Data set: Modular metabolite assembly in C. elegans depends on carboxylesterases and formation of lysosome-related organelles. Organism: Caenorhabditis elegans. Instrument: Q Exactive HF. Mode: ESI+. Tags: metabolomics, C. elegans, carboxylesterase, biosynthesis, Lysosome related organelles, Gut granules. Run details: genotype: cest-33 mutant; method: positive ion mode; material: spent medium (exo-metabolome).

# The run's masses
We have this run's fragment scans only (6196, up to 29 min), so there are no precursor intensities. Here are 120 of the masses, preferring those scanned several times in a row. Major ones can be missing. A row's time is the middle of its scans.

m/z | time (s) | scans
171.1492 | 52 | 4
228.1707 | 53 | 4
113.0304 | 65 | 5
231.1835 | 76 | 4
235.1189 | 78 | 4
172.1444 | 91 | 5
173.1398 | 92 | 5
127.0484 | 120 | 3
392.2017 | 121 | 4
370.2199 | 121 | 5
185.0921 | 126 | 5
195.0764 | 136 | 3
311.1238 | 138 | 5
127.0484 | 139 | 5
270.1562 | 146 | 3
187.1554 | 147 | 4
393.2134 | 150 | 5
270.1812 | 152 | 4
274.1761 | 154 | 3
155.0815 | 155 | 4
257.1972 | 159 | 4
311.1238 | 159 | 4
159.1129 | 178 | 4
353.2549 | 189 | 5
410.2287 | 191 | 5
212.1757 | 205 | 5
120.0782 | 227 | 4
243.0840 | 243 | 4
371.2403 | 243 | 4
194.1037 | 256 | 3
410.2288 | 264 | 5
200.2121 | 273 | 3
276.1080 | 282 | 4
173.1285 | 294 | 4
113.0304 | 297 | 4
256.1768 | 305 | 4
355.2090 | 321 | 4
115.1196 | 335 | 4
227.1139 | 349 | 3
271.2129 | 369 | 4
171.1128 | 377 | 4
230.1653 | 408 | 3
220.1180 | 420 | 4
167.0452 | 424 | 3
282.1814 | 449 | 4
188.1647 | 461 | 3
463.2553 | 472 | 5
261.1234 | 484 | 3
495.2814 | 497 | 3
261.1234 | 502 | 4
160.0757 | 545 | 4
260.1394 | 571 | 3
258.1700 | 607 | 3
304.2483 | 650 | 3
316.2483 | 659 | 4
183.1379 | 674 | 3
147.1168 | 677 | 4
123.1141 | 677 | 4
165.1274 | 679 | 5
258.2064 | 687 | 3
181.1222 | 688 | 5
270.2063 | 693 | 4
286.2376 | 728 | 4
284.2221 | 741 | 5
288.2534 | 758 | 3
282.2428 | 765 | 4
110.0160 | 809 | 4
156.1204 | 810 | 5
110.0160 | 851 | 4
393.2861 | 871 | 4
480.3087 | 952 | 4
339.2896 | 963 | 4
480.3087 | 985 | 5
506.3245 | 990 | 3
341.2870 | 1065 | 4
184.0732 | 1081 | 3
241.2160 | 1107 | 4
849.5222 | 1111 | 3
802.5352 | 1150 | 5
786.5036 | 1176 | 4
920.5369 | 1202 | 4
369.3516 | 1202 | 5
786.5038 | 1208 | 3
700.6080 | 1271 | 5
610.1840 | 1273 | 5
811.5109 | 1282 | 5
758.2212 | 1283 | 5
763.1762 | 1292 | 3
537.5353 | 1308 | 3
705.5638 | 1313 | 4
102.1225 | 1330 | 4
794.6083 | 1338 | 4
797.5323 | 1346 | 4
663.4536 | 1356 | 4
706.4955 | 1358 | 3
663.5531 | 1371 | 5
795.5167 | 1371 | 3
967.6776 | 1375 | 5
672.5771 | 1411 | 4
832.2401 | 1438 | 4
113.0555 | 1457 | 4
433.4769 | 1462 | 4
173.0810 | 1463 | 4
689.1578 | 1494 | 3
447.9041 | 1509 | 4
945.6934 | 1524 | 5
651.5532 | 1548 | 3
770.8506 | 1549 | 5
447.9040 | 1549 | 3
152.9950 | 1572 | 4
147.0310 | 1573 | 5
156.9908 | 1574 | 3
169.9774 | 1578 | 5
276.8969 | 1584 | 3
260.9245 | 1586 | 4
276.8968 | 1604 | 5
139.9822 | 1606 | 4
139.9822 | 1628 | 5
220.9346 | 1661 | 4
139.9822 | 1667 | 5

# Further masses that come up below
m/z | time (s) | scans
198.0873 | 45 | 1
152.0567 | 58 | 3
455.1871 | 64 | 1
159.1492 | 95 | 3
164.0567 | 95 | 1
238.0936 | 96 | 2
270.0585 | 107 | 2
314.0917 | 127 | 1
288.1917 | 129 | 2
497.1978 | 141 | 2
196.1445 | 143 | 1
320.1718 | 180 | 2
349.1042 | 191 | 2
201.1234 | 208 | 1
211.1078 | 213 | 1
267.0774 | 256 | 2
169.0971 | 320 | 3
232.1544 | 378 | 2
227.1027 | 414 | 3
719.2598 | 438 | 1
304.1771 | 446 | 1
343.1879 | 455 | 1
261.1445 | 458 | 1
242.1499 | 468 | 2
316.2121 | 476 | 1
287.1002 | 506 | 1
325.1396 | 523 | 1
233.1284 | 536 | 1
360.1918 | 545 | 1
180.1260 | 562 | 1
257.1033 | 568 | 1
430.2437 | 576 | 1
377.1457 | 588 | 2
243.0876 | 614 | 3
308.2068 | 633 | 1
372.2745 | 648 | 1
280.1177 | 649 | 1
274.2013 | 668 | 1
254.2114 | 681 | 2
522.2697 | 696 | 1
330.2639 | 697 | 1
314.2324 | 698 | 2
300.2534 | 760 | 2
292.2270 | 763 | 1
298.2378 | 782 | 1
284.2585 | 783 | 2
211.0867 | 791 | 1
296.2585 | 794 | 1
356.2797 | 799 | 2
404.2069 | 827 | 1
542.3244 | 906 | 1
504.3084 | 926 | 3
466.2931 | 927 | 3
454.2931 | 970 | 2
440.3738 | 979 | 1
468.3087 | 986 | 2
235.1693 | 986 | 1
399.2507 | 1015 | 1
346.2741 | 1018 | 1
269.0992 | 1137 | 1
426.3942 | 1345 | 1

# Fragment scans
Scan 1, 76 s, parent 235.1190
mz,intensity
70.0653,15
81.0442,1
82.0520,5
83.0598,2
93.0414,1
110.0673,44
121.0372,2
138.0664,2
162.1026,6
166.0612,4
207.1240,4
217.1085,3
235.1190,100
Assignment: [M+H]+, C11H14N4O2, O=C1NC(Cc2cnc[nH]2)C(=O)N2CCCC12, Cyclo(his-pro) [level 2] A positional isomer or stereoisomer could give the same spectrum. Compound class: Organic acids and derivatives > Carboxylic acids and derivatives.
Peak assignments:
  70.0653 = C4H8N+
  81.0442 = C4H5N2+
  83.0598 = C4H7N2+
  138.0664 = C6H8N3O+
  162.1026 = C9H12N3+
  166.0612 = C7H8N3O2+
  207.1240 = C10H15N4O+
  217.1085 = C11H13N4O+
  235.1190 = precursor

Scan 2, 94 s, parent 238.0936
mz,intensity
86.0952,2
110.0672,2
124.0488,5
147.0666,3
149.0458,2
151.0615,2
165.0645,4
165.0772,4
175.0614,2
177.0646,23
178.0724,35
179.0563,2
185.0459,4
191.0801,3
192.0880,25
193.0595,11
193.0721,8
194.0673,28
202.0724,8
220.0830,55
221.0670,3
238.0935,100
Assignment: Tentatively Biopterin, CC(O)C(O)c1cnc2[nH]c(=N)nc(O)c2n1 (C9H11N5O3, [M+H]+). Class: Pteridines and derivatives.
Ranked candidates for C9H11N5O3 [M+H]+:
  62% Biopterin, CC(O)C(O)c1cnc2[nH]c(=N)nc(O)c2n1
  15% 7-[(1R,2S)-1,2-dihydroxypropyl]-2-imino-4aH-pteridin-4-one, CC(O)C(O)C1=NC2=NC(=N)NC(=O)C2N=C1
  23% not listed
Peak assignments:
  147.0666 = C7H7N4+
  149.0458 = C6H5N4O+
  165.0645 = C8H9N2O2+
  165.0772 = C7H9N4O+
  178.0724 = C7H8N5O+
  185.0459 = C9H5N4O+
  192.0880 = C8H10N5O+
  193.0721 = C8H9N4O2+
  194.0673 = C7H8N5O2+
  202.0724 = C9H8N5O+
  220.0830 = C9H10N5O2+
  221.0670 = C9H9N4O3+
  238.0935 = precursor

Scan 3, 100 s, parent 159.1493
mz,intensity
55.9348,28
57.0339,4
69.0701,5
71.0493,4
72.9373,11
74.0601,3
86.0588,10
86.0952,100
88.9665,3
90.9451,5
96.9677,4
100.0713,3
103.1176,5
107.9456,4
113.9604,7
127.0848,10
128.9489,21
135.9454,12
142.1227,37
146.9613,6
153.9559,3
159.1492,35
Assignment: [M+H]+ of C8H18N2O, probably C3:0 Cadaverine, CCC(=O)NCCCCCN.
Ranked candidates for C8H18N2O [M+H]+:
  82% C3:0 Cadaverine, CCC(=O)NCCCCCN
  18% not listed
Peak assignments:
  57.0339 = C3H5O+
  69.0701 = C5H9+
  86.0588 = C4H8NO+
  86.0952 = C5H12N+
  142.1227 = C8H16NO+
  159.1492 = precursor

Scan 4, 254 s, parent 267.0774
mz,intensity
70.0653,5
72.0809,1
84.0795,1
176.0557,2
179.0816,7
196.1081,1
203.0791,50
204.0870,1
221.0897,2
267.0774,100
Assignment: [M+Na]+ of C10H16N2O3S; a weak lead is Cyclo(L-Pro-OMet), C[S+]([O-])CCC1NC(=O)C2CCCN2C1=O or something close to it. Class: Carboxylic acids and derivatives. This ion alone may not settle the call.
Peak assignments:
  70.0653 = C4H8N+
  179.0816 = C9H11N2O2+
  203.0791 = C9H12N2NaO2+
  221.0897 = C9H14N2NaO3+
  267.0774 = precursor

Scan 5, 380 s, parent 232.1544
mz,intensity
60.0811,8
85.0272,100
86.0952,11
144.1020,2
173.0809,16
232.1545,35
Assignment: Level 3: CAR 4:0 | C11H21NO4 | [M+H]+.
Peak assignments:
  60.0811 = C3H10N+
  85.0272 = C4H5O2+
  86.0952 = C5H12N+
  173.0809 = C8H13O4+
  232.1545 = precursor

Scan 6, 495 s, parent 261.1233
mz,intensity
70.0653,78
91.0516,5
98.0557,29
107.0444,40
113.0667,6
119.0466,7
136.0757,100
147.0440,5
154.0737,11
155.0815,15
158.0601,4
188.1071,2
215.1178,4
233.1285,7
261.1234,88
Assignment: [M+H]+, C14H16N2O3, O=C1C(Cc2ccc(O)cc2)N=C(O)C2CCCN12, cyclo(tyrosyl-prolyl) [level 2] A positional isomer or stereoisomer could give the same spectrum. Compound class: Carboxylic acids and derivatives.
Peak assignments:
  70.0653 = C4H8N+ pyrrolinium (proline/pyrrolidine immonium)
  107.0444 = C2H7N2O3+
  136.0757 = C8H10NO+ tyrosine immonium
  147.0440 = C9H7O2+
  154.0737 = C7H10N2O2+•
  155.0815 = C7H11N2O2+
  188.1071 = C12H14NO+
  233.1285 = C13H17N2O2+
  261.1234 = precursor

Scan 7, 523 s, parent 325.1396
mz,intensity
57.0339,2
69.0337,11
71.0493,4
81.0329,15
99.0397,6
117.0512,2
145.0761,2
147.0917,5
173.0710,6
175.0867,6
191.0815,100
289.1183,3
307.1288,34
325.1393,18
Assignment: Quinoxalinedione + 2Methyl +, Cc1cc2[nH]c(=O)c(=O)n(CC(O)C(O)C(O)CO)c2cc1C or a close isomer (C15H20N2O6, [M+H]+). Class: Diazanaphthalenes.
Ranked candidates for C15H20N2O6 [M+H]+:
  42% Quinoxalinedione + 2Methyl +, Cc1cc2[nH]c(=O)c(=O)n(CC(O)C(O)C(O)CO)c2cc1C
  58% not listed
Peak assignments:
  69.0337 = C4H5O+
  71.0493 = C4H7O+
  81.0329 = C5H5O+
  147.0917 = C9H11N2+
  173.0710 = C10H9N2O+
  175.0867 = C10H11N2O+
  191.0815 = C10H11N2O2+
  325.1393 = precursor

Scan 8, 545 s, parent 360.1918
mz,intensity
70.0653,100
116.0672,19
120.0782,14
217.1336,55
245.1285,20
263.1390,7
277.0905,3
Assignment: [M+H]+ of C19H25N3O4; a weak lead is Pro-Phe-Pro, O=C(NC(Cc1ccccc1)C(=O)N1CCCC1C(=O)O)C1CCCN1 or something close to it. Class: Polypeptides.
Ranked candidates for C19H25N3O4 [M+H]+:
  44% Pro-Phe-Pro, O=C(NC(Cc1ccccc1)C(=O)N1CCCC1C(=O)O)C1CCCN1
  5% Phe-Pro-Pro, NC(Cc1ccccc1)C(=O)N1CCCC1C(=O)N1CCCC1C(=O)O
  51% not listed
Peak assignments:
  70.0653 = C4H8N+
  217.1336 = C13H17N2O+
  245.1285 = C14H17N2O2+
  263.1390 = C14H19N2O3+

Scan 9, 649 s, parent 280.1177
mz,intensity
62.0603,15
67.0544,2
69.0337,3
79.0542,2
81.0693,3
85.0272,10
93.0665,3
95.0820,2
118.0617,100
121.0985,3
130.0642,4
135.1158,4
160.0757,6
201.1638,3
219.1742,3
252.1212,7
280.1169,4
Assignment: Tentatively iglu#1, OCC1OC(n2ccc3ccccc32)C(O)C(O)C1O (C14H17NO5, [M+H]+).
Ranked candidates for C14H17NO5 [M+H]+:
  51% iglu#1, OCC1OC(n2ccc3ccccc32)C(O)C(O)C1O
  49% not listed
Peak assignments:
  62.0603 = C2H8NO+
  85.0272 = C4H5O2+
  130.0642 = C9H8N+
  135.1158 = C10H15+
  160.0757 = C10H10NO+
  252.1212 = C13H18NO4+
  280.1169 = precursor

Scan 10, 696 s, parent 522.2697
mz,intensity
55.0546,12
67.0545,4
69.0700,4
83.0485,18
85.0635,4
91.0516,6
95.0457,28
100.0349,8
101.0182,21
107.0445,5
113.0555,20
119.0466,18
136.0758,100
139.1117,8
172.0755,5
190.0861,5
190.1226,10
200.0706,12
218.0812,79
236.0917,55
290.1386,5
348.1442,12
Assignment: [M+H-H2O]+ of C27H41NO10; a weak lead is osas#10, CC(CCCCCCC(=O)O)OC1OC(C)C(OC(=O)CCC(=O)NCC(O)c2ccc(O)cc2)CC1O or something close to it.
Ranked candidates:
  20% osas#10, CC(CCCCCCC(=O)O)OC1OC(C)C(OC(=O)CCC(=O)NCC(O)c2ccc(O)cc2)CC1O as [M+H-H2O]+
  3% CC(CCCCCCC(=O)O)OC1OC(C)C(OC(=O)CCC(=O)NC=Cc2ccc(O)cc2)CC1O as [M+H]+ (in silico)
  77% not listed
Peak assignments:
  55.0546 = C4H7+
  83.0485 = C5H7O+
  85.0635 = C5H9O+
  136.0758 = C8H10NO+
  139.1117 = C9H15O+
  172.0755 = C11H10NO+
  190.0861 = C11H12NO2+
  190.1226 = C12H16NO+
  200.0706 = C12H10NO2+
  218.0812 = C12H12NO3+
  236.0917 = C12H14NO4+
  290.1386 = C16H20NO4+

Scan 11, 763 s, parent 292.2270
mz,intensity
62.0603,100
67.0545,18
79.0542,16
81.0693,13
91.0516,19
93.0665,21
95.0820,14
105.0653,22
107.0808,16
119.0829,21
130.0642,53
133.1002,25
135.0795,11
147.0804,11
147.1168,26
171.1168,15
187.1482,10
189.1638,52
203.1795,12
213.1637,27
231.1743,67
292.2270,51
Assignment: Lipid: NAE 16:4 (C18H29NO2, [M+H]+).
Peak assignments:
  62.0603 = C2H8NO+
  67.0545 = C5H7+
  79.0542 = C6H7+
  81.0693 = C6H9+
  130.0642 = C9H8N+
  133.1002 = C10H13+
  135.0795 = C9H11O+
  147.0804 = C10H11O+
  147.1168 = C11H15+
  187.1482 = C14H19+
  189.1638 = C14H21+
  203.1795 = C15H23+
  213.1637 = C16H21+
  231.1743 = C16H23O+
  292.2270 = precursor

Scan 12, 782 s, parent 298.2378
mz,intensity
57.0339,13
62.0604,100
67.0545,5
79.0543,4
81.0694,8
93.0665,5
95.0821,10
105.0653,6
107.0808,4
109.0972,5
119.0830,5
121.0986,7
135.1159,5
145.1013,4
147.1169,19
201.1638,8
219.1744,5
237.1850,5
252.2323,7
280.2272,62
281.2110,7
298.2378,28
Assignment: Tentatively the lipid NAE 15:2;O (C17H31NO3, [M+H]+).
Peak assignments:
  57.0339 = C3H5O+
  62.0604 = C2H8NO+
  67.0545 = C5H7+
  81.0694 = C6H9+
  135.1159 = C10H15+
  145.1013 = C11H13+
  147.1169 = C11H15+
  201.1638 = C15H21+
  219.1744 = C15H23O+
  237.1850 = C15H25O2+
  281.2110 = C17H29O3+
  298.2378 = precursor

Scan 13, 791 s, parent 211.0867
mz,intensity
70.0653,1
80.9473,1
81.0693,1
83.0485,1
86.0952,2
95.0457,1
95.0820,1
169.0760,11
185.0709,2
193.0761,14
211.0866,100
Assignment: [M+H]+ of C13H10N2O, probably 1-acetyl beta carboline, CC(=O)c1nccc2c1[nH]c1ccccc12.
Ranked candidates for C13H10N2O [M+H]+:
  73% 1-acetyl beta carboline, CC(=O)c1nccc2c1[nH]c1ccccc12
  5% 1-(9H-pyrido[3,4-b]indol-4-yl)ethanone, CC(=O)c1cncc2[nH]c3ccccc3c12
  22% not listed
Peak assignments:
  83.0485 = C5H7O+
  169.0760 = C11H9N2+
  185.0709 = C11H9N2O+
  193.0761 = C13H9N2+
  211.0866 = precursor

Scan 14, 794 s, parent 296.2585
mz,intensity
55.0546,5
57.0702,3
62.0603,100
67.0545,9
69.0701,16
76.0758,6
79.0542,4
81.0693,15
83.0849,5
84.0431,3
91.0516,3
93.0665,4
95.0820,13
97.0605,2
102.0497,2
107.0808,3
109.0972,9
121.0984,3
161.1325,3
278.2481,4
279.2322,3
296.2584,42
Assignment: [M+H]+ of NAE 16:2, C18H33NO2 (rule-based lipid annotation). The chain is known only by its carbons and double bonds.
Peak assignments:
  55.0546 = C4H7+
  62.0603 = C2H8NO+
  67.0545 = C5H7+
  69.0701 = C5H9+
  76.0758 = C3H10NO+
  81.0693 = C6H9+
  83.0849 = C6H11+
  296.2584 = precursor

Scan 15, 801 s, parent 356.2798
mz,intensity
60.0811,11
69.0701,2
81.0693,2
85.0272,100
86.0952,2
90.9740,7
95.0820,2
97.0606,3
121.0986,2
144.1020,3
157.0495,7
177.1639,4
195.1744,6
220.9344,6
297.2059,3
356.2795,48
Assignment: Fragments are those of a acylcarnitine. Mass fits CAR 13:1, C20H37NO4, as [M+H]+.
Peak assignments:
  60.0811 = C3H10N+
  85.0272 = C4H5O2+
  157.0495 = C7H9O4+
  195.1744 = C13H23O+
  356.2795 = precursor

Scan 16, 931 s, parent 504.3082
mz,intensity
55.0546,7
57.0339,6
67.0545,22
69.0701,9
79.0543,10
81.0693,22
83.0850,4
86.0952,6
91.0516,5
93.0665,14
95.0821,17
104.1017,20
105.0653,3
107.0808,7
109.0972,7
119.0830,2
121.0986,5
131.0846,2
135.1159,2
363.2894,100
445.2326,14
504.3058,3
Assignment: Lipid LPE 20:3 (C25H46NO7P, [M+H]+); chains and positions are not fixed.
Peak assignments:
  55.0546 = C4H7+
  57.0339 = C3H5O+
  67.0545 = C5H7+
  69.0701 = C5H9+
  79.0543 = C6H7+
  81.0693 = C6H9+
  86.0952 = C5H12N+
  445.2326 = C22H38O7P+
  504.3058 = precursor

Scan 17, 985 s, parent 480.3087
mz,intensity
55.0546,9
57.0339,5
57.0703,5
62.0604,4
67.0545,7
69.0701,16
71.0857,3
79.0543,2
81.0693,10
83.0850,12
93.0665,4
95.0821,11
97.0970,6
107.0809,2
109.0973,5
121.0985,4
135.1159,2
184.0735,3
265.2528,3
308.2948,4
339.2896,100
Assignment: [M+H]+ of LPE 18:1, C23H46NO7P (rule-based lipid annotation).
Peak assignments:
  55.0546 = C4H7+
  57.0339 = C3H5O+
  57.0703 = C4H9+
  67.0545 = C5H7+
  69.0701 = C5H9+
  81.0693 = C6H9+
  83.0850 = C6H11+

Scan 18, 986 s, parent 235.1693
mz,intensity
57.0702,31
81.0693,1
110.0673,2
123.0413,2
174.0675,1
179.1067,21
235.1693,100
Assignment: [M+H]+ of C15H22O2; a weak lead is 3,5-Ditert-butyl-4-hydroxybenzaldehyde, CC(C)(C)c1cc(C=O)cc(C(C)(C)C)c1O or something close to it.
Ranked candidates for C15H22O2 [M+H]+:
  44% 3,5-Ditert-butyl-4-hydroxybenzaldehyde, CC(C)(C)c1cc(C=O)cc(C(C)(C)C)c1O
  6% 3,5-Di-tert-butylsalicylaldehyde, CC(C)(C)c1cc(C=O)c(O)c(C(C)(C)C)c1
  50% not listed
Peak assignments:
  57.0702 = C4H9+
  179.1067 = C11H15O2+
  235.1693 = precursor

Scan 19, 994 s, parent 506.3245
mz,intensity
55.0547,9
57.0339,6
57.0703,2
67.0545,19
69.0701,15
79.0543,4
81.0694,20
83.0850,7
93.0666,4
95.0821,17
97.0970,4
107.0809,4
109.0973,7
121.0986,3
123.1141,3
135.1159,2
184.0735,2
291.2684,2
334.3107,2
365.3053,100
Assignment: lysophosphatidylethanolamine; LPE 20:2; C25H48NO7P; [M+H]+. Double-bond position and branching are not determined.
Peak assignments:
  55.0547 = C4H7+
  57.0339 = C3H5O+
  67.0545 = C5H7+
  69.0701 = C5H9+
  79.0543 = C6H7+
  81.0694 = C6H9+
  83.0850 = C6H11+

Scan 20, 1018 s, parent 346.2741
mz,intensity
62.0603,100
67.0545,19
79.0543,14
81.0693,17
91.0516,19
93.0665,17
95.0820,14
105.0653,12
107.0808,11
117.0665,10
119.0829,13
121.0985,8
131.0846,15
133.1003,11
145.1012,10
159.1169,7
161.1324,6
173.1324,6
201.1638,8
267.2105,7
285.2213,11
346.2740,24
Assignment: Lipid: NAE 20:5 (C22H35NO2, [M+H]+). The chain is known only by its carbons and double bonds.
Peak assignments:
  62.0603 = C2H8NO+
  67.0545 = C5H7+
  79.0543 = C6H7+
  81.0693 = C6H9+
  131.0846 = C10H11+
  133.1003 = C10H13+
  145.1012 = C11H13+
  159.1169 = C12H15+
  161.1324 = C12H17+
  173.1324 = C13H17+
  201.1638 = C15H21+
  267.2105 = C20H27+
  346.2740 = precursor

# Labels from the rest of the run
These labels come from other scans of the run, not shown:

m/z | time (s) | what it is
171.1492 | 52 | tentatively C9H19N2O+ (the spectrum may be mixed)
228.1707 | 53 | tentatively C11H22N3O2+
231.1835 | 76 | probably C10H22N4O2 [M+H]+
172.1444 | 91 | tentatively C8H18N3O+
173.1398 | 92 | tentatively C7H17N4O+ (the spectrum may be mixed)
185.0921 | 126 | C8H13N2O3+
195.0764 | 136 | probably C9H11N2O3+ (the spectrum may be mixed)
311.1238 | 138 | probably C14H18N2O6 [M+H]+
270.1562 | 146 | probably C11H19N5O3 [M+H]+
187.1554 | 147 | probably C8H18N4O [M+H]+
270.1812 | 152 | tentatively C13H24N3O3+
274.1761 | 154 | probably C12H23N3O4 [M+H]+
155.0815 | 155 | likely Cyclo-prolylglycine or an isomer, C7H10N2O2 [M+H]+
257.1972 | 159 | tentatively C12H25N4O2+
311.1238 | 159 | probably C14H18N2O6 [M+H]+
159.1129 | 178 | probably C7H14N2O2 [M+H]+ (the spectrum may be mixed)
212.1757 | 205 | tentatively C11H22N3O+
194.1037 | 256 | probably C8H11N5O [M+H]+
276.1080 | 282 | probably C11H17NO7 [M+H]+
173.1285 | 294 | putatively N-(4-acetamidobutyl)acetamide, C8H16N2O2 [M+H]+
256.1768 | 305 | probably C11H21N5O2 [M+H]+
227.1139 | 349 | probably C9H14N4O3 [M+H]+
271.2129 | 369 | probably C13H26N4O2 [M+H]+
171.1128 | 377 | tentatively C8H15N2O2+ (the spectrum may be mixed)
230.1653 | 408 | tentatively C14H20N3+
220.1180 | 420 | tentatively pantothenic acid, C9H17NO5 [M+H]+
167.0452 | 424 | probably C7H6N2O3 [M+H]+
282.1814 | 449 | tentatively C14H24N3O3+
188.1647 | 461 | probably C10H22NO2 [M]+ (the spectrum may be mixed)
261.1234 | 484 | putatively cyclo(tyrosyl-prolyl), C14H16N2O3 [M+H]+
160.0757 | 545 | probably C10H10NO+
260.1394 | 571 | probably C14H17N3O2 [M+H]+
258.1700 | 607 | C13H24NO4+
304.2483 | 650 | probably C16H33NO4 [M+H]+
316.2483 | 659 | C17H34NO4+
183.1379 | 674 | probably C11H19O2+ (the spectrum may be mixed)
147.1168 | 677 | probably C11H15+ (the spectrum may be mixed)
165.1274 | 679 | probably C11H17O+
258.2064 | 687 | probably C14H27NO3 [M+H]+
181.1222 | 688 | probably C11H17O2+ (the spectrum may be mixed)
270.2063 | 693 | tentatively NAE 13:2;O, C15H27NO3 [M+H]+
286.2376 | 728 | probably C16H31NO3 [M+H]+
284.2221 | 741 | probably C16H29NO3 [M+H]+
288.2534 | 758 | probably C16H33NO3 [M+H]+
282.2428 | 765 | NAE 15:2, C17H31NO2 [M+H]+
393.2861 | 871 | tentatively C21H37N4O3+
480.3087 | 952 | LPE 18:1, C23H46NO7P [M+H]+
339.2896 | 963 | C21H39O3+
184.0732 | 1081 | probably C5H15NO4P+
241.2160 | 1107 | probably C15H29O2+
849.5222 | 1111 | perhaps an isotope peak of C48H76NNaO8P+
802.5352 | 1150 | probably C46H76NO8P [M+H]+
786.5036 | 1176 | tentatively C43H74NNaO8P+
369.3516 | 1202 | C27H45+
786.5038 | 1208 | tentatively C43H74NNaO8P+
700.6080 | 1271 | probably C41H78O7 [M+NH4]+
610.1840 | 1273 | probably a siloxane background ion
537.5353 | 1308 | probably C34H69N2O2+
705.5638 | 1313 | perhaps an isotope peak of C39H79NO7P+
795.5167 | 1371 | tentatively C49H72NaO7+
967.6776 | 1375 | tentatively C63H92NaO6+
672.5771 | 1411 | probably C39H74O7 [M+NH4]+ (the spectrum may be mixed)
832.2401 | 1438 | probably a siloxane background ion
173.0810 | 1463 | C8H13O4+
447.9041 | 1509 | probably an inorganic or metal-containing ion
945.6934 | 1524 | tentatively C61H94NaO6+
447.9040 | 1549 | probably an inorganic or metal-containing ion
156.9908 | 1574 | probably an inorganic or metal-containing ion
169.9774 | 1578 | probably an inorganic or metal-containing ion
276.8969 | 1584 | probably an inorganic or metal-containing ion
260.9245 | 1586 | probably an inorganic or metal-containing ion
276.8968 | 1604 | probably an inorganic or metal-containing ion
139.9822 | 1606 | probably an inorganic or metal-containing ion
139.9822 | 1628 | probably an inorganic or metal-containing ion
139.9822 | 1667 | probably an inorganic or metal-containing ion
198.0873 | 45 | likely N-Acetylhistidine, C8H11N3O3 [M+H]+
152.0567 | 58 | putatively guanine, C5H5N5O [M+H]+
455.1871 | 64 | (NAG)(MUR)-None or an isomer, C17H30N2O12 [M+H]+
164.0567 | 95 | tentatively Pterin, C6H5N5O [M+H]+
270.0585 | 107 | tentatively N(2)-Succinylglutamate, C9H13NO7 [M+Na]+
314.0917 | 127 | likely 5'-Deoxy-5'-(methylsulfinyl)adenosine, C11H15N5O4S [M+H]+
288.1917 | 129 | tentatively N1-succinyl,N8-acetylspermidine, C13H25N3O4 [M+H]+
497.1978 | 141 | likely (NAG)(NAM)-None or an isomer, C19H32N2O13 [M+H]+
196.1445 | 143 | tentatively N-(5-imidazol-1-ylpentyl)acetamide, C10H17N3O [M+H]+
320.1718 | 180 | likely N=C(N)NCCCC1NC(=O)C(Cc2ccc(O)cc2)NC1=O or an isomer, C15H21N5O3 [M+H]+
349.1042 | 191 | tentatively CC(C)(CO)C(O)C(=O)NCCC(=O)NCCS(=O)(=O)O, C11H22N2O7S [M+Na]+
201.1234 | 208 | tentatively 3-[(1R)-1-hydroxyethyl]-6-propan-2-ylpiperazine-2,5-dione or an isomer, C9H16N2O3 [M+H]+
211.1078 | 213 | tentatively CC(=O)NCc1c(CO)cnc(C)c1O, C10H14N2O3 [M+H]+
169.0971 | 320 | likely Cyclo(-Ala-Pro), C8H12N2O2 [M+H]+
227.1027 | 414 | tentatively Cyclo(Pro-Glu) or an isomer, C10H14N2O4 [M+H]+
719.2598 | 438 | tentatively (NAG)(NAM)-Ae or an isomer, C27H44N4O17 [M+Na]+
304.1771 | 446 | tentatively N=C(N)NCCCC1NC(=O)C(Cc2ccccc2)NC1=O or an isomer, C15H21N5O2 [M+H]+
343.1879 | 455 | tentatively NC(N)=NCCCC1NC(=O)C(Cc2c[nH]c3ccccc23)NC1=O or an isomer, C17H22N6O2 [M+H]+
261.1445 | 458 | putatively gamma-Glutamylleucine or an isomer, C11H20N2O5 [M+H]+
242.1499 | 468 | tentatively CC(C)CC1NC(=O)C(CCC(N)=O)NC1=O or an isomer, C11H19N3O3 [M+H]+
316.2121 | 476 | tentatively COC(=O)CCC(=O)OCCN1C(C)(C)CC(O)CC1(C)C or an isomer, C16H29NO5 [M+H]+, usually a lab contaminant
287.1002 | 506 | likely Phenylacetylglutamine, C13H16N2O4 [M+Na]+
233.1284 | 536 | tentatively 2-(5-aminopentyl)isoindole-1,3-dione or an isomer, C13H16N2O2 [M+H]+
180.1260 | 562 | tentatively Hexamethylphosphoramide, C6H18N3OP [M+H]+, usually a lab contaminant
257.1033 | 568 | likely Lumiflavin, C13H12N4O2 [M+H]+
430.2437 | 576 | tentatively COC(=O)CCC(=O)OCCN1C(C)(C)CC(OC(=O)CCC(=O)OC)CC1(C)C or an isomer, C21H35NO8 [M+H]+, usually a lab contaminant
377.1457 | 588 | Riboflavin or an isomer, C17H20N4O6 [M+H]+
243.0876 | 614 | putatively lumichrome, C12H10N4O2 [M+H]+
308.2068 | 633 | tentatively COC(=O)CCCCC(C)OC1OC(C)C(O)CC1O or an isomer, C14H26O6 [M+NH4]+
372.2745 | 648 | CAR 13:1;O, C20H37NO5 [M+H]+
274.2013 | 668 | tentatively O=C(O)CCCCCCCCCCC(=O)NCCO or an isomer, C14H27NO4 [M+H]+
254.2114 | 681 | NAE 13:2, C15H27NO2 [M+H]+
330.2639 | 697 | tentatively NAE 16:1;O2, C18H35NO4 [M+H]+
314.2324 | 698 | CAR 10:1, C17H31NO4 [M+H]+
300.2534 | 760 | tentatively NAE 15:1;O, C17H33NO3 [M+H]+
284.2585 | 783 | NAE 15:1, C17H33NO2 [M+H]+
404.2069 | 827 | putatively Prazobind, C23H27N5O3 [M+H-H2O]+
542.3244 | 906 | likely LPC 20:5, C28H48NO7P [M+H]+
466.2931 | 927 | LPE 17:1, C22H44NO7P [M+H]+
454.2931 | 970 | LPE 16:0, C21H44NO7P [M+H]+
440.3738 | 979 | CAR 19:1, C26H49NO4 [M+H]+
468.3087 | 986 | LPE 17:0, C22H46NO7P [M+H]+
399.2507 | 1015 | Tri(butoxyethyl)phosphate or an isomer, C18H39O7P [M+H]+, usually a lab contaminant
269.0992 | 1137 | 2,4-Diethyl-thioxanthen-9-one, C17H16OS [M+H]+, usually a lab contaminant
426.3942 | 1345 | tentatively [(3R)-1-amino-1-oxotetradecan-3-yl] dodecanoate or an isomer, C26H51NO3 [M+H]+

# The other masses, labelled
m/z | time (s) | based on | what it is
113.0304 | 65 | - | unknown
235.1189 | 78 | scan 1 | putatively Cyclo(his-pro), C11H14N4O2 [M+H]+
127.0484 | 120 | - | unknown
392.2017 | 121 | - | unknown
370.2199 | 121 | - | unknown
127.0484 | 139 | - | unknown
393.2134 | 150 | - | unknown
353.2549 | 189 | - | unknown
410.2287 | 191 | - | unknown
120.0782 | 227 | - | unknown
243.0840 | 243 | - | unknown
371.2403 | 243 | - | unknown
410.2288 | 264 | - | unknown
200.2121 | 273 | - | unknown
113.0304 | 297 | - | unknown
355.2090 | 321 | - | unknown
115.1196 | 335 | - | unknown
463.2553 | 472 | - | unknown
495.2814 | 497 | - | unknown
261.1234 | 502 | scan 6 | putatively cyclo(tyrosyl-prolyl), C14H16N2O3 [M+H]+
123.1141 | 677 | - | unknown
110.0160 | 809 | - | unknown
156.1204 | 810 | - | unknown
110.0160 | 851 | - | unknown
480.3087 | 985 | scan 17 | LPE 18:1, C23H46NO7P [M+H]+
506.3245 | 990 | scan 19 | LPE 20:2, C25H48NO7P [M+H]+
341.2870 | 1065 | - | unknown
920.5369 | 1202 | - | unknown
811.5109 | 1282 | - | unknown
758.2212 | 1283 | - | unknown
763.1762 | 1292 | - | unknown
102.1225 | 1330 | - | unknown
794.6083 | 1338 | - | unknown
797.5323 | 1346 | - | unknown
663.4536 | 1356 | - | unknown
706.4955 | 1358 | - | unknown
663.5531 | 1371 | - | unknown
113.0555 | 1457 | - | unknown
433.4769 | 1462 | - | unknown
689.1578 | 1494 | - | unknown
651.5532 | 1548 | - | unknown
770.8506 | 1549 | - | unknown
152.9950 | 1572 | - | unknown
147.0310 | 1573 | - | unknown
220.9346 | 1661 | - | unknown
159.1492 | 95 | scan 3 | likely C3:0 Cadaverine, C8H18N2O [M+H]+
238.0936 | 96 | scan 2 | tentatively Biopterin, C9H11N5O3 [M+H]+
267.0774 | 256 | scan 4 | tentatively Cyclo(L-Pro-OMet) or an isomer, C10H16N2O3S [M+Na]+
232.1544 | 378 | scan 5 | CAR 4:0, C11H21NO4 [M+H]+
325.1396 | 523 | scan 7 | Quinoxalinedione + 2Methyl + or an isomer, C15H20N2O6 [M+H]+
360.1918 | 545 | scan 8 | tentatively Pro-Phe-Pro or an isomer, C19H25N3O4 [M+H]+
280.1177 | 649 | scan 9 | tentatively iglu#1, C14H17NO5 [M+H]+
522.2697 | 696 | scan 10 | tentatively osas#10 or an isomer, C27H41NO10 [M+H-H2O]+
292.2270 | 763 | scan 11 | NAE 16:4, C18H29NO2 [M+H]+
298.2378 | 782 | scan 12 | tentatively NAE 15:2;O, C17H31NO3 [M+H]+
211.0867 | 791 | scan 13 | likely 1-acetyl beta carboline, C13H10N2O [M+H]+
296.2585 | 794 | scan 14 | NAE 16:2, C18H33NO2 [M+H]+
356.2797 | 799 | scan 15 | CAR 13:1, C20H37NO4 [M+H]+
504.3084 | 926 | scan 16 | LPE 20:3, C25H46NO7P [M+H]+
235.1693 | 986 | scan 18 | tentatively 3,5-Ditert-butyl-4-hydroxybenzaldehyde or an isomer, C15H22O2 [M+H]+, usually a lab contaminant
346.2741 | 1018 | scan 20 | NAE 20:5, C22H35NO2 [M+H]+

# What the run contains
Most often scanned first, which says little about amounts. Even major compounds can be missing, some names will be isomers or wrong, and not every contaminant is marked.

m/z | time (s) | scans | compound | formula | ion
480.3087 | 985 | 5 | LPE 18:1 | C23H46NO7P | [M+H]+
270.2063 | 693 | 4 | tentatively NAE 13:2;O | C15H27NO3 | [M+H]+
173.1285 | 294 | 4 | putatively N-(4-acetamidobutyl)acetamide | C8H16N2O2 | [M+H]+
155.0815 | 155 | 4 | likely Cyclo-prolylglycine or an isomer | C7H10N2O2 | [M+H]+
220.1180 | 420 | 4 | tentatively pantothenic acid | C9H17NO5 | [M+H]+
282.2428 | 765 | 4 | NAE 15:2 | C17H31NO2 | [M+H]+
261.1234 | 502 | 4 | putatively cyclo(tyrosyl-prolyl) | C14H16N2O3 | [M+H]+
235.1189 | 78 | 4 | putatively Cyclo(his-pro) | C11H14N4O2 | [M+H]+
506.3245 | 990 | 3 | LPE 20:2 | C25H48NO7P | [M+H]+
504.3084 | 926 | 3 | LPE 20:3 | C25H46NO7P | [M+H]+
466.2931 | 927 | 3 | LPE 17:1 | C22H44NO7P | [M+H]+
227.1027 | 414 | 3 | tentatively Cyclo(Pro-Glu) or an isomer | C10H14N2O4 | [M+H]+
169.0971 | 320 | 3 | likely Cyclo(-Ala-Pro) | C8H12N2O2 | [M+H]+
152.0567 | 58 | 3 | putatively guanine | C5H5N5O | [M+H]+
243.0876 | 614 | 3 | putatively lumichrome | C12H10N4O2 | [M+H]+
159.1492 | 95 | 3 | likely C3:0 Cadaverine | C8H18N2O | [M+H]+
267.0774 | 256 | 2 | tentatively Cyclo(L-Pro-OMet) or an isomer | C10H16N2O3S | [M+Na]+
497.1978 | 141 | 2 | likely (NAG)(NAM)-None or an isomer | C19H32N2O13 | [M+H]+
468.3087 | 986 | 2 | LPE 17:0 | C22H46NO7P | [M+H]+
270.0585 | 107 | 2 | tentatively N(2)-Succinylglutamate | C9H13NO7 | [M+Na]+
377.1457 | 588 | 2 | Riboflavin or an isomer | C17H20N4O6 | [M+H]+
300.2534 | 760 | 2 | tentatively NAE 15:1;O | C17H33NO3 | [M+H]+
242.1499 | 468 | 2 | tentatively CC(C)CC1NC(=O)C(CCC(N)=O)NC1=O or an isomer | C11H19N3O3 | [M+H]+
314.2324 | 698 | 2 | CAR 10:1 | C17H31NO4 | [M+H]+
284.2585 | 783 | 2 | NAE 15:1 | C17H33NO2 | [M+H]+
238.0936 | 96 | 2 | tentatively Biopterin | C9H11N5O3 | [M+H]+
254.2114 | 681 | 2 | NAE 13:2 | C15H27NO2 | [M+H]+
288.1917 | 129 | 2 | tentatively N1-succinyl,N8-acetylspermidine | C13H25N3O4 | [M+H]+
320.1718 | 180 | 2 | likely N=C(N)NCCCC1NC(=O)C(Cc2ccc(O)cc2)NC1=O or an isomer | C15H21N5O3 | [M+H]+
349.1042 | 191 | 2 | tentatively CC(C)(CO)C(O)C(=O)NCCC(=O)NCCS(=O)(=O)O | C11H22N2O7S | [M+Na]+
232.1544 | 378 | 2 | CAR 4:0 | C11H21NO4 | [M+H]+
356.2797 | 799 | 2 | CAR 13:1 | C20H37NO4 | [M+H]+
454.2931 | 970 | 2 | LPE 16:0 | C21H44NO7P | [M+H]+
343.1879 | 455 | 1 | tentatively NC(N)=NCCCC1NC(=O)C(Cc2c[nH]c3ccccc23)NC1=O or an isomer | C17H22N6O2 | [M+H]+
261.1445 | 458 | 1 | putatively gamma-Glutamylleucine or an isomer | C11H20N2O5 | [M+H]+
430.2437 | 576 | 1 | tentatively COC(=O)CCC(=O)OCCN1C(C)(C)CC(OC(=O)CCC(=O)OC)CC1(C)C or an isomer, usually a lab contaminant | C21H35NO8 | [M+H]+
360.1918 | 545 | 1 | tentatively Pro-Phe-Pro or an isomer | C19H25N3O4 | [M+H]+
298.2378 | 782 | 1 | tentatively NAE 15:2;O | C17H31NO3 | [M+H]+
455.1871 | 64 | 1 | (NAG)(MUR)-None or an isomer | C17H30N2O12 | [M+H]+
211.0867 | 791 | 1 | likely 1-acetyl beta carboline | C13H10N2O | [M+H]+
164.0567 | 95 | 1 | tentatively Pterin | C6H5N5O | [M+H]+
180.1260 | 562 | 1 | tentatively Hexamethylphosphoramide, usually a lab contaminant | C6H18N3OP | [M+H]+
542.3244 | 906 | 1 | likely LPC 20:5 | C28H48NO7P | [M+H]+
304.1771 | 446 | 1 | tentatively N=C(N)NCCCC1NC(=O)C(Cc2ccccc2)NC1=O or an isomer | C15H21N5O2 | [M+H]+
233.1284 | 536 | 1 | tentatively 2-(5-aminopentyl)isoindole-1,3-dione or an isomer | C13H16N2O2 | [M+H]+
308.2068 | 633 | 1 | tentatively COC(=O)CCCCC(C)OC1OC(C)C(O)CC1O or an isomer | C14H26O6 | [M+NH4]+
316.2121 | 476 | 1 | tentatively COC(=O)CCC(=O)OCCN1C(C)(C)CC(O)CC1(C)C or an isomer, usually a lab contaminant | C16H29NO5 | [M+H]+
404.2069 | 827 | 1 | putatively Prazobind | C23H27N5O3 | [M+H-H2O]+
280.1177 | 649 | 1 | tentatively iglu#1 | C14H17NO5 | [M+H]+
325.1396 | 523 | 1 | Quinoxalinedione + 2Methyl + or an isomer | C15H20N2O6 | [M+H]+
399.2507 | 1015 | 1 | Tri(butoxyethyl)phosphate or an isomer, usually a lab contaminant | C18H39O7P | [M+H]+
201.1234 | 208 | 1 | tentatively 3-[(1R)-1-hydroxyethyl]-6-propan-2-ylpiperazine-2,5-dione or an isomer | C9H16N2O3 | [M+H]+
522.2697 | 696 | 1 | tentatively osas#10 or an isomer | C27H41NO10 | [M+H-H2O]+
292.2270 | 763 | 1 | NAE 16:4 | C18H29NO2 | [M+H]+
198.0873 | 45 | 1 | likely N-Acetylhistidine | C8H11N3O3 | [M+H]+
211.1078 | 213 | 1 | tentatively CC(=O)NCc1c(CO)cnc(C)c1O | C10H14N2O3 | [M+H]+
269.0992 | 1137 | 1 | 2,4-Diethyl-thioxanthen-9-one, usually a lab contaminant | C17H16OS | [M+H]+
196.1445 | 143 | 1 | tentatively N-(5-imidazol-1-ylpentyl)acetamide | C10H17N3O | [M+H]+
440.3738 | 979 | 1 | CAR 19:1 | C26H49NO4 | [M+H]+
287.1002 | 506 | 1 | likely Phenylacetylglutamine | C13H16N2O4 | [M+Na]+
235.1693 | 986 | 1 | tentatively 3,5-Ditert-butyl-4-hydroxybenzaldehyde or an isomer, usually a lab contaminant | C15H22O2 | [M+H]+
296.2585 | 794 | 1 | NAE 16:2 | C18H33NO2 | [M+H]+
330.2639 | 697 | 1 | tentatively NAE 16:1;O2 | C18H35NO4 | [M+H]+
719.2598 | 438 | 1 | tentatively (NAG)(NAM)-Ae or an isomer | C27H44N4O17 | [M+Na]+
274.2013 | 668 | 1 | tentatively O=C(O)CCCCCCCCCCC(=O)NCCO or an isomer | C14H27NO4 | [M+H]+
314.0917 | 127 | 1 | likely 5'-Deoxy-5'-(methylsulfinyl)adenosine | C11H15N5O4S | [M+H]+
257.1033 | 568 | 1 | likely Lumiflavin | C13H12N4O2 | [M+H]+
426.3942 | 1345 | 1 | tentatively [(3R)-1-amino-1-oxotetradecan-3-yl] dodecanoate or an isomer | C26H51NO3 | [M+H]+
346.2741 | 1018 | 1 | NAE 20:5 | C22H35NO2 | [M+H]+
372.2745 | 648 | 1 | CAR 13:1;O | C20H37NO5 | [M+H]+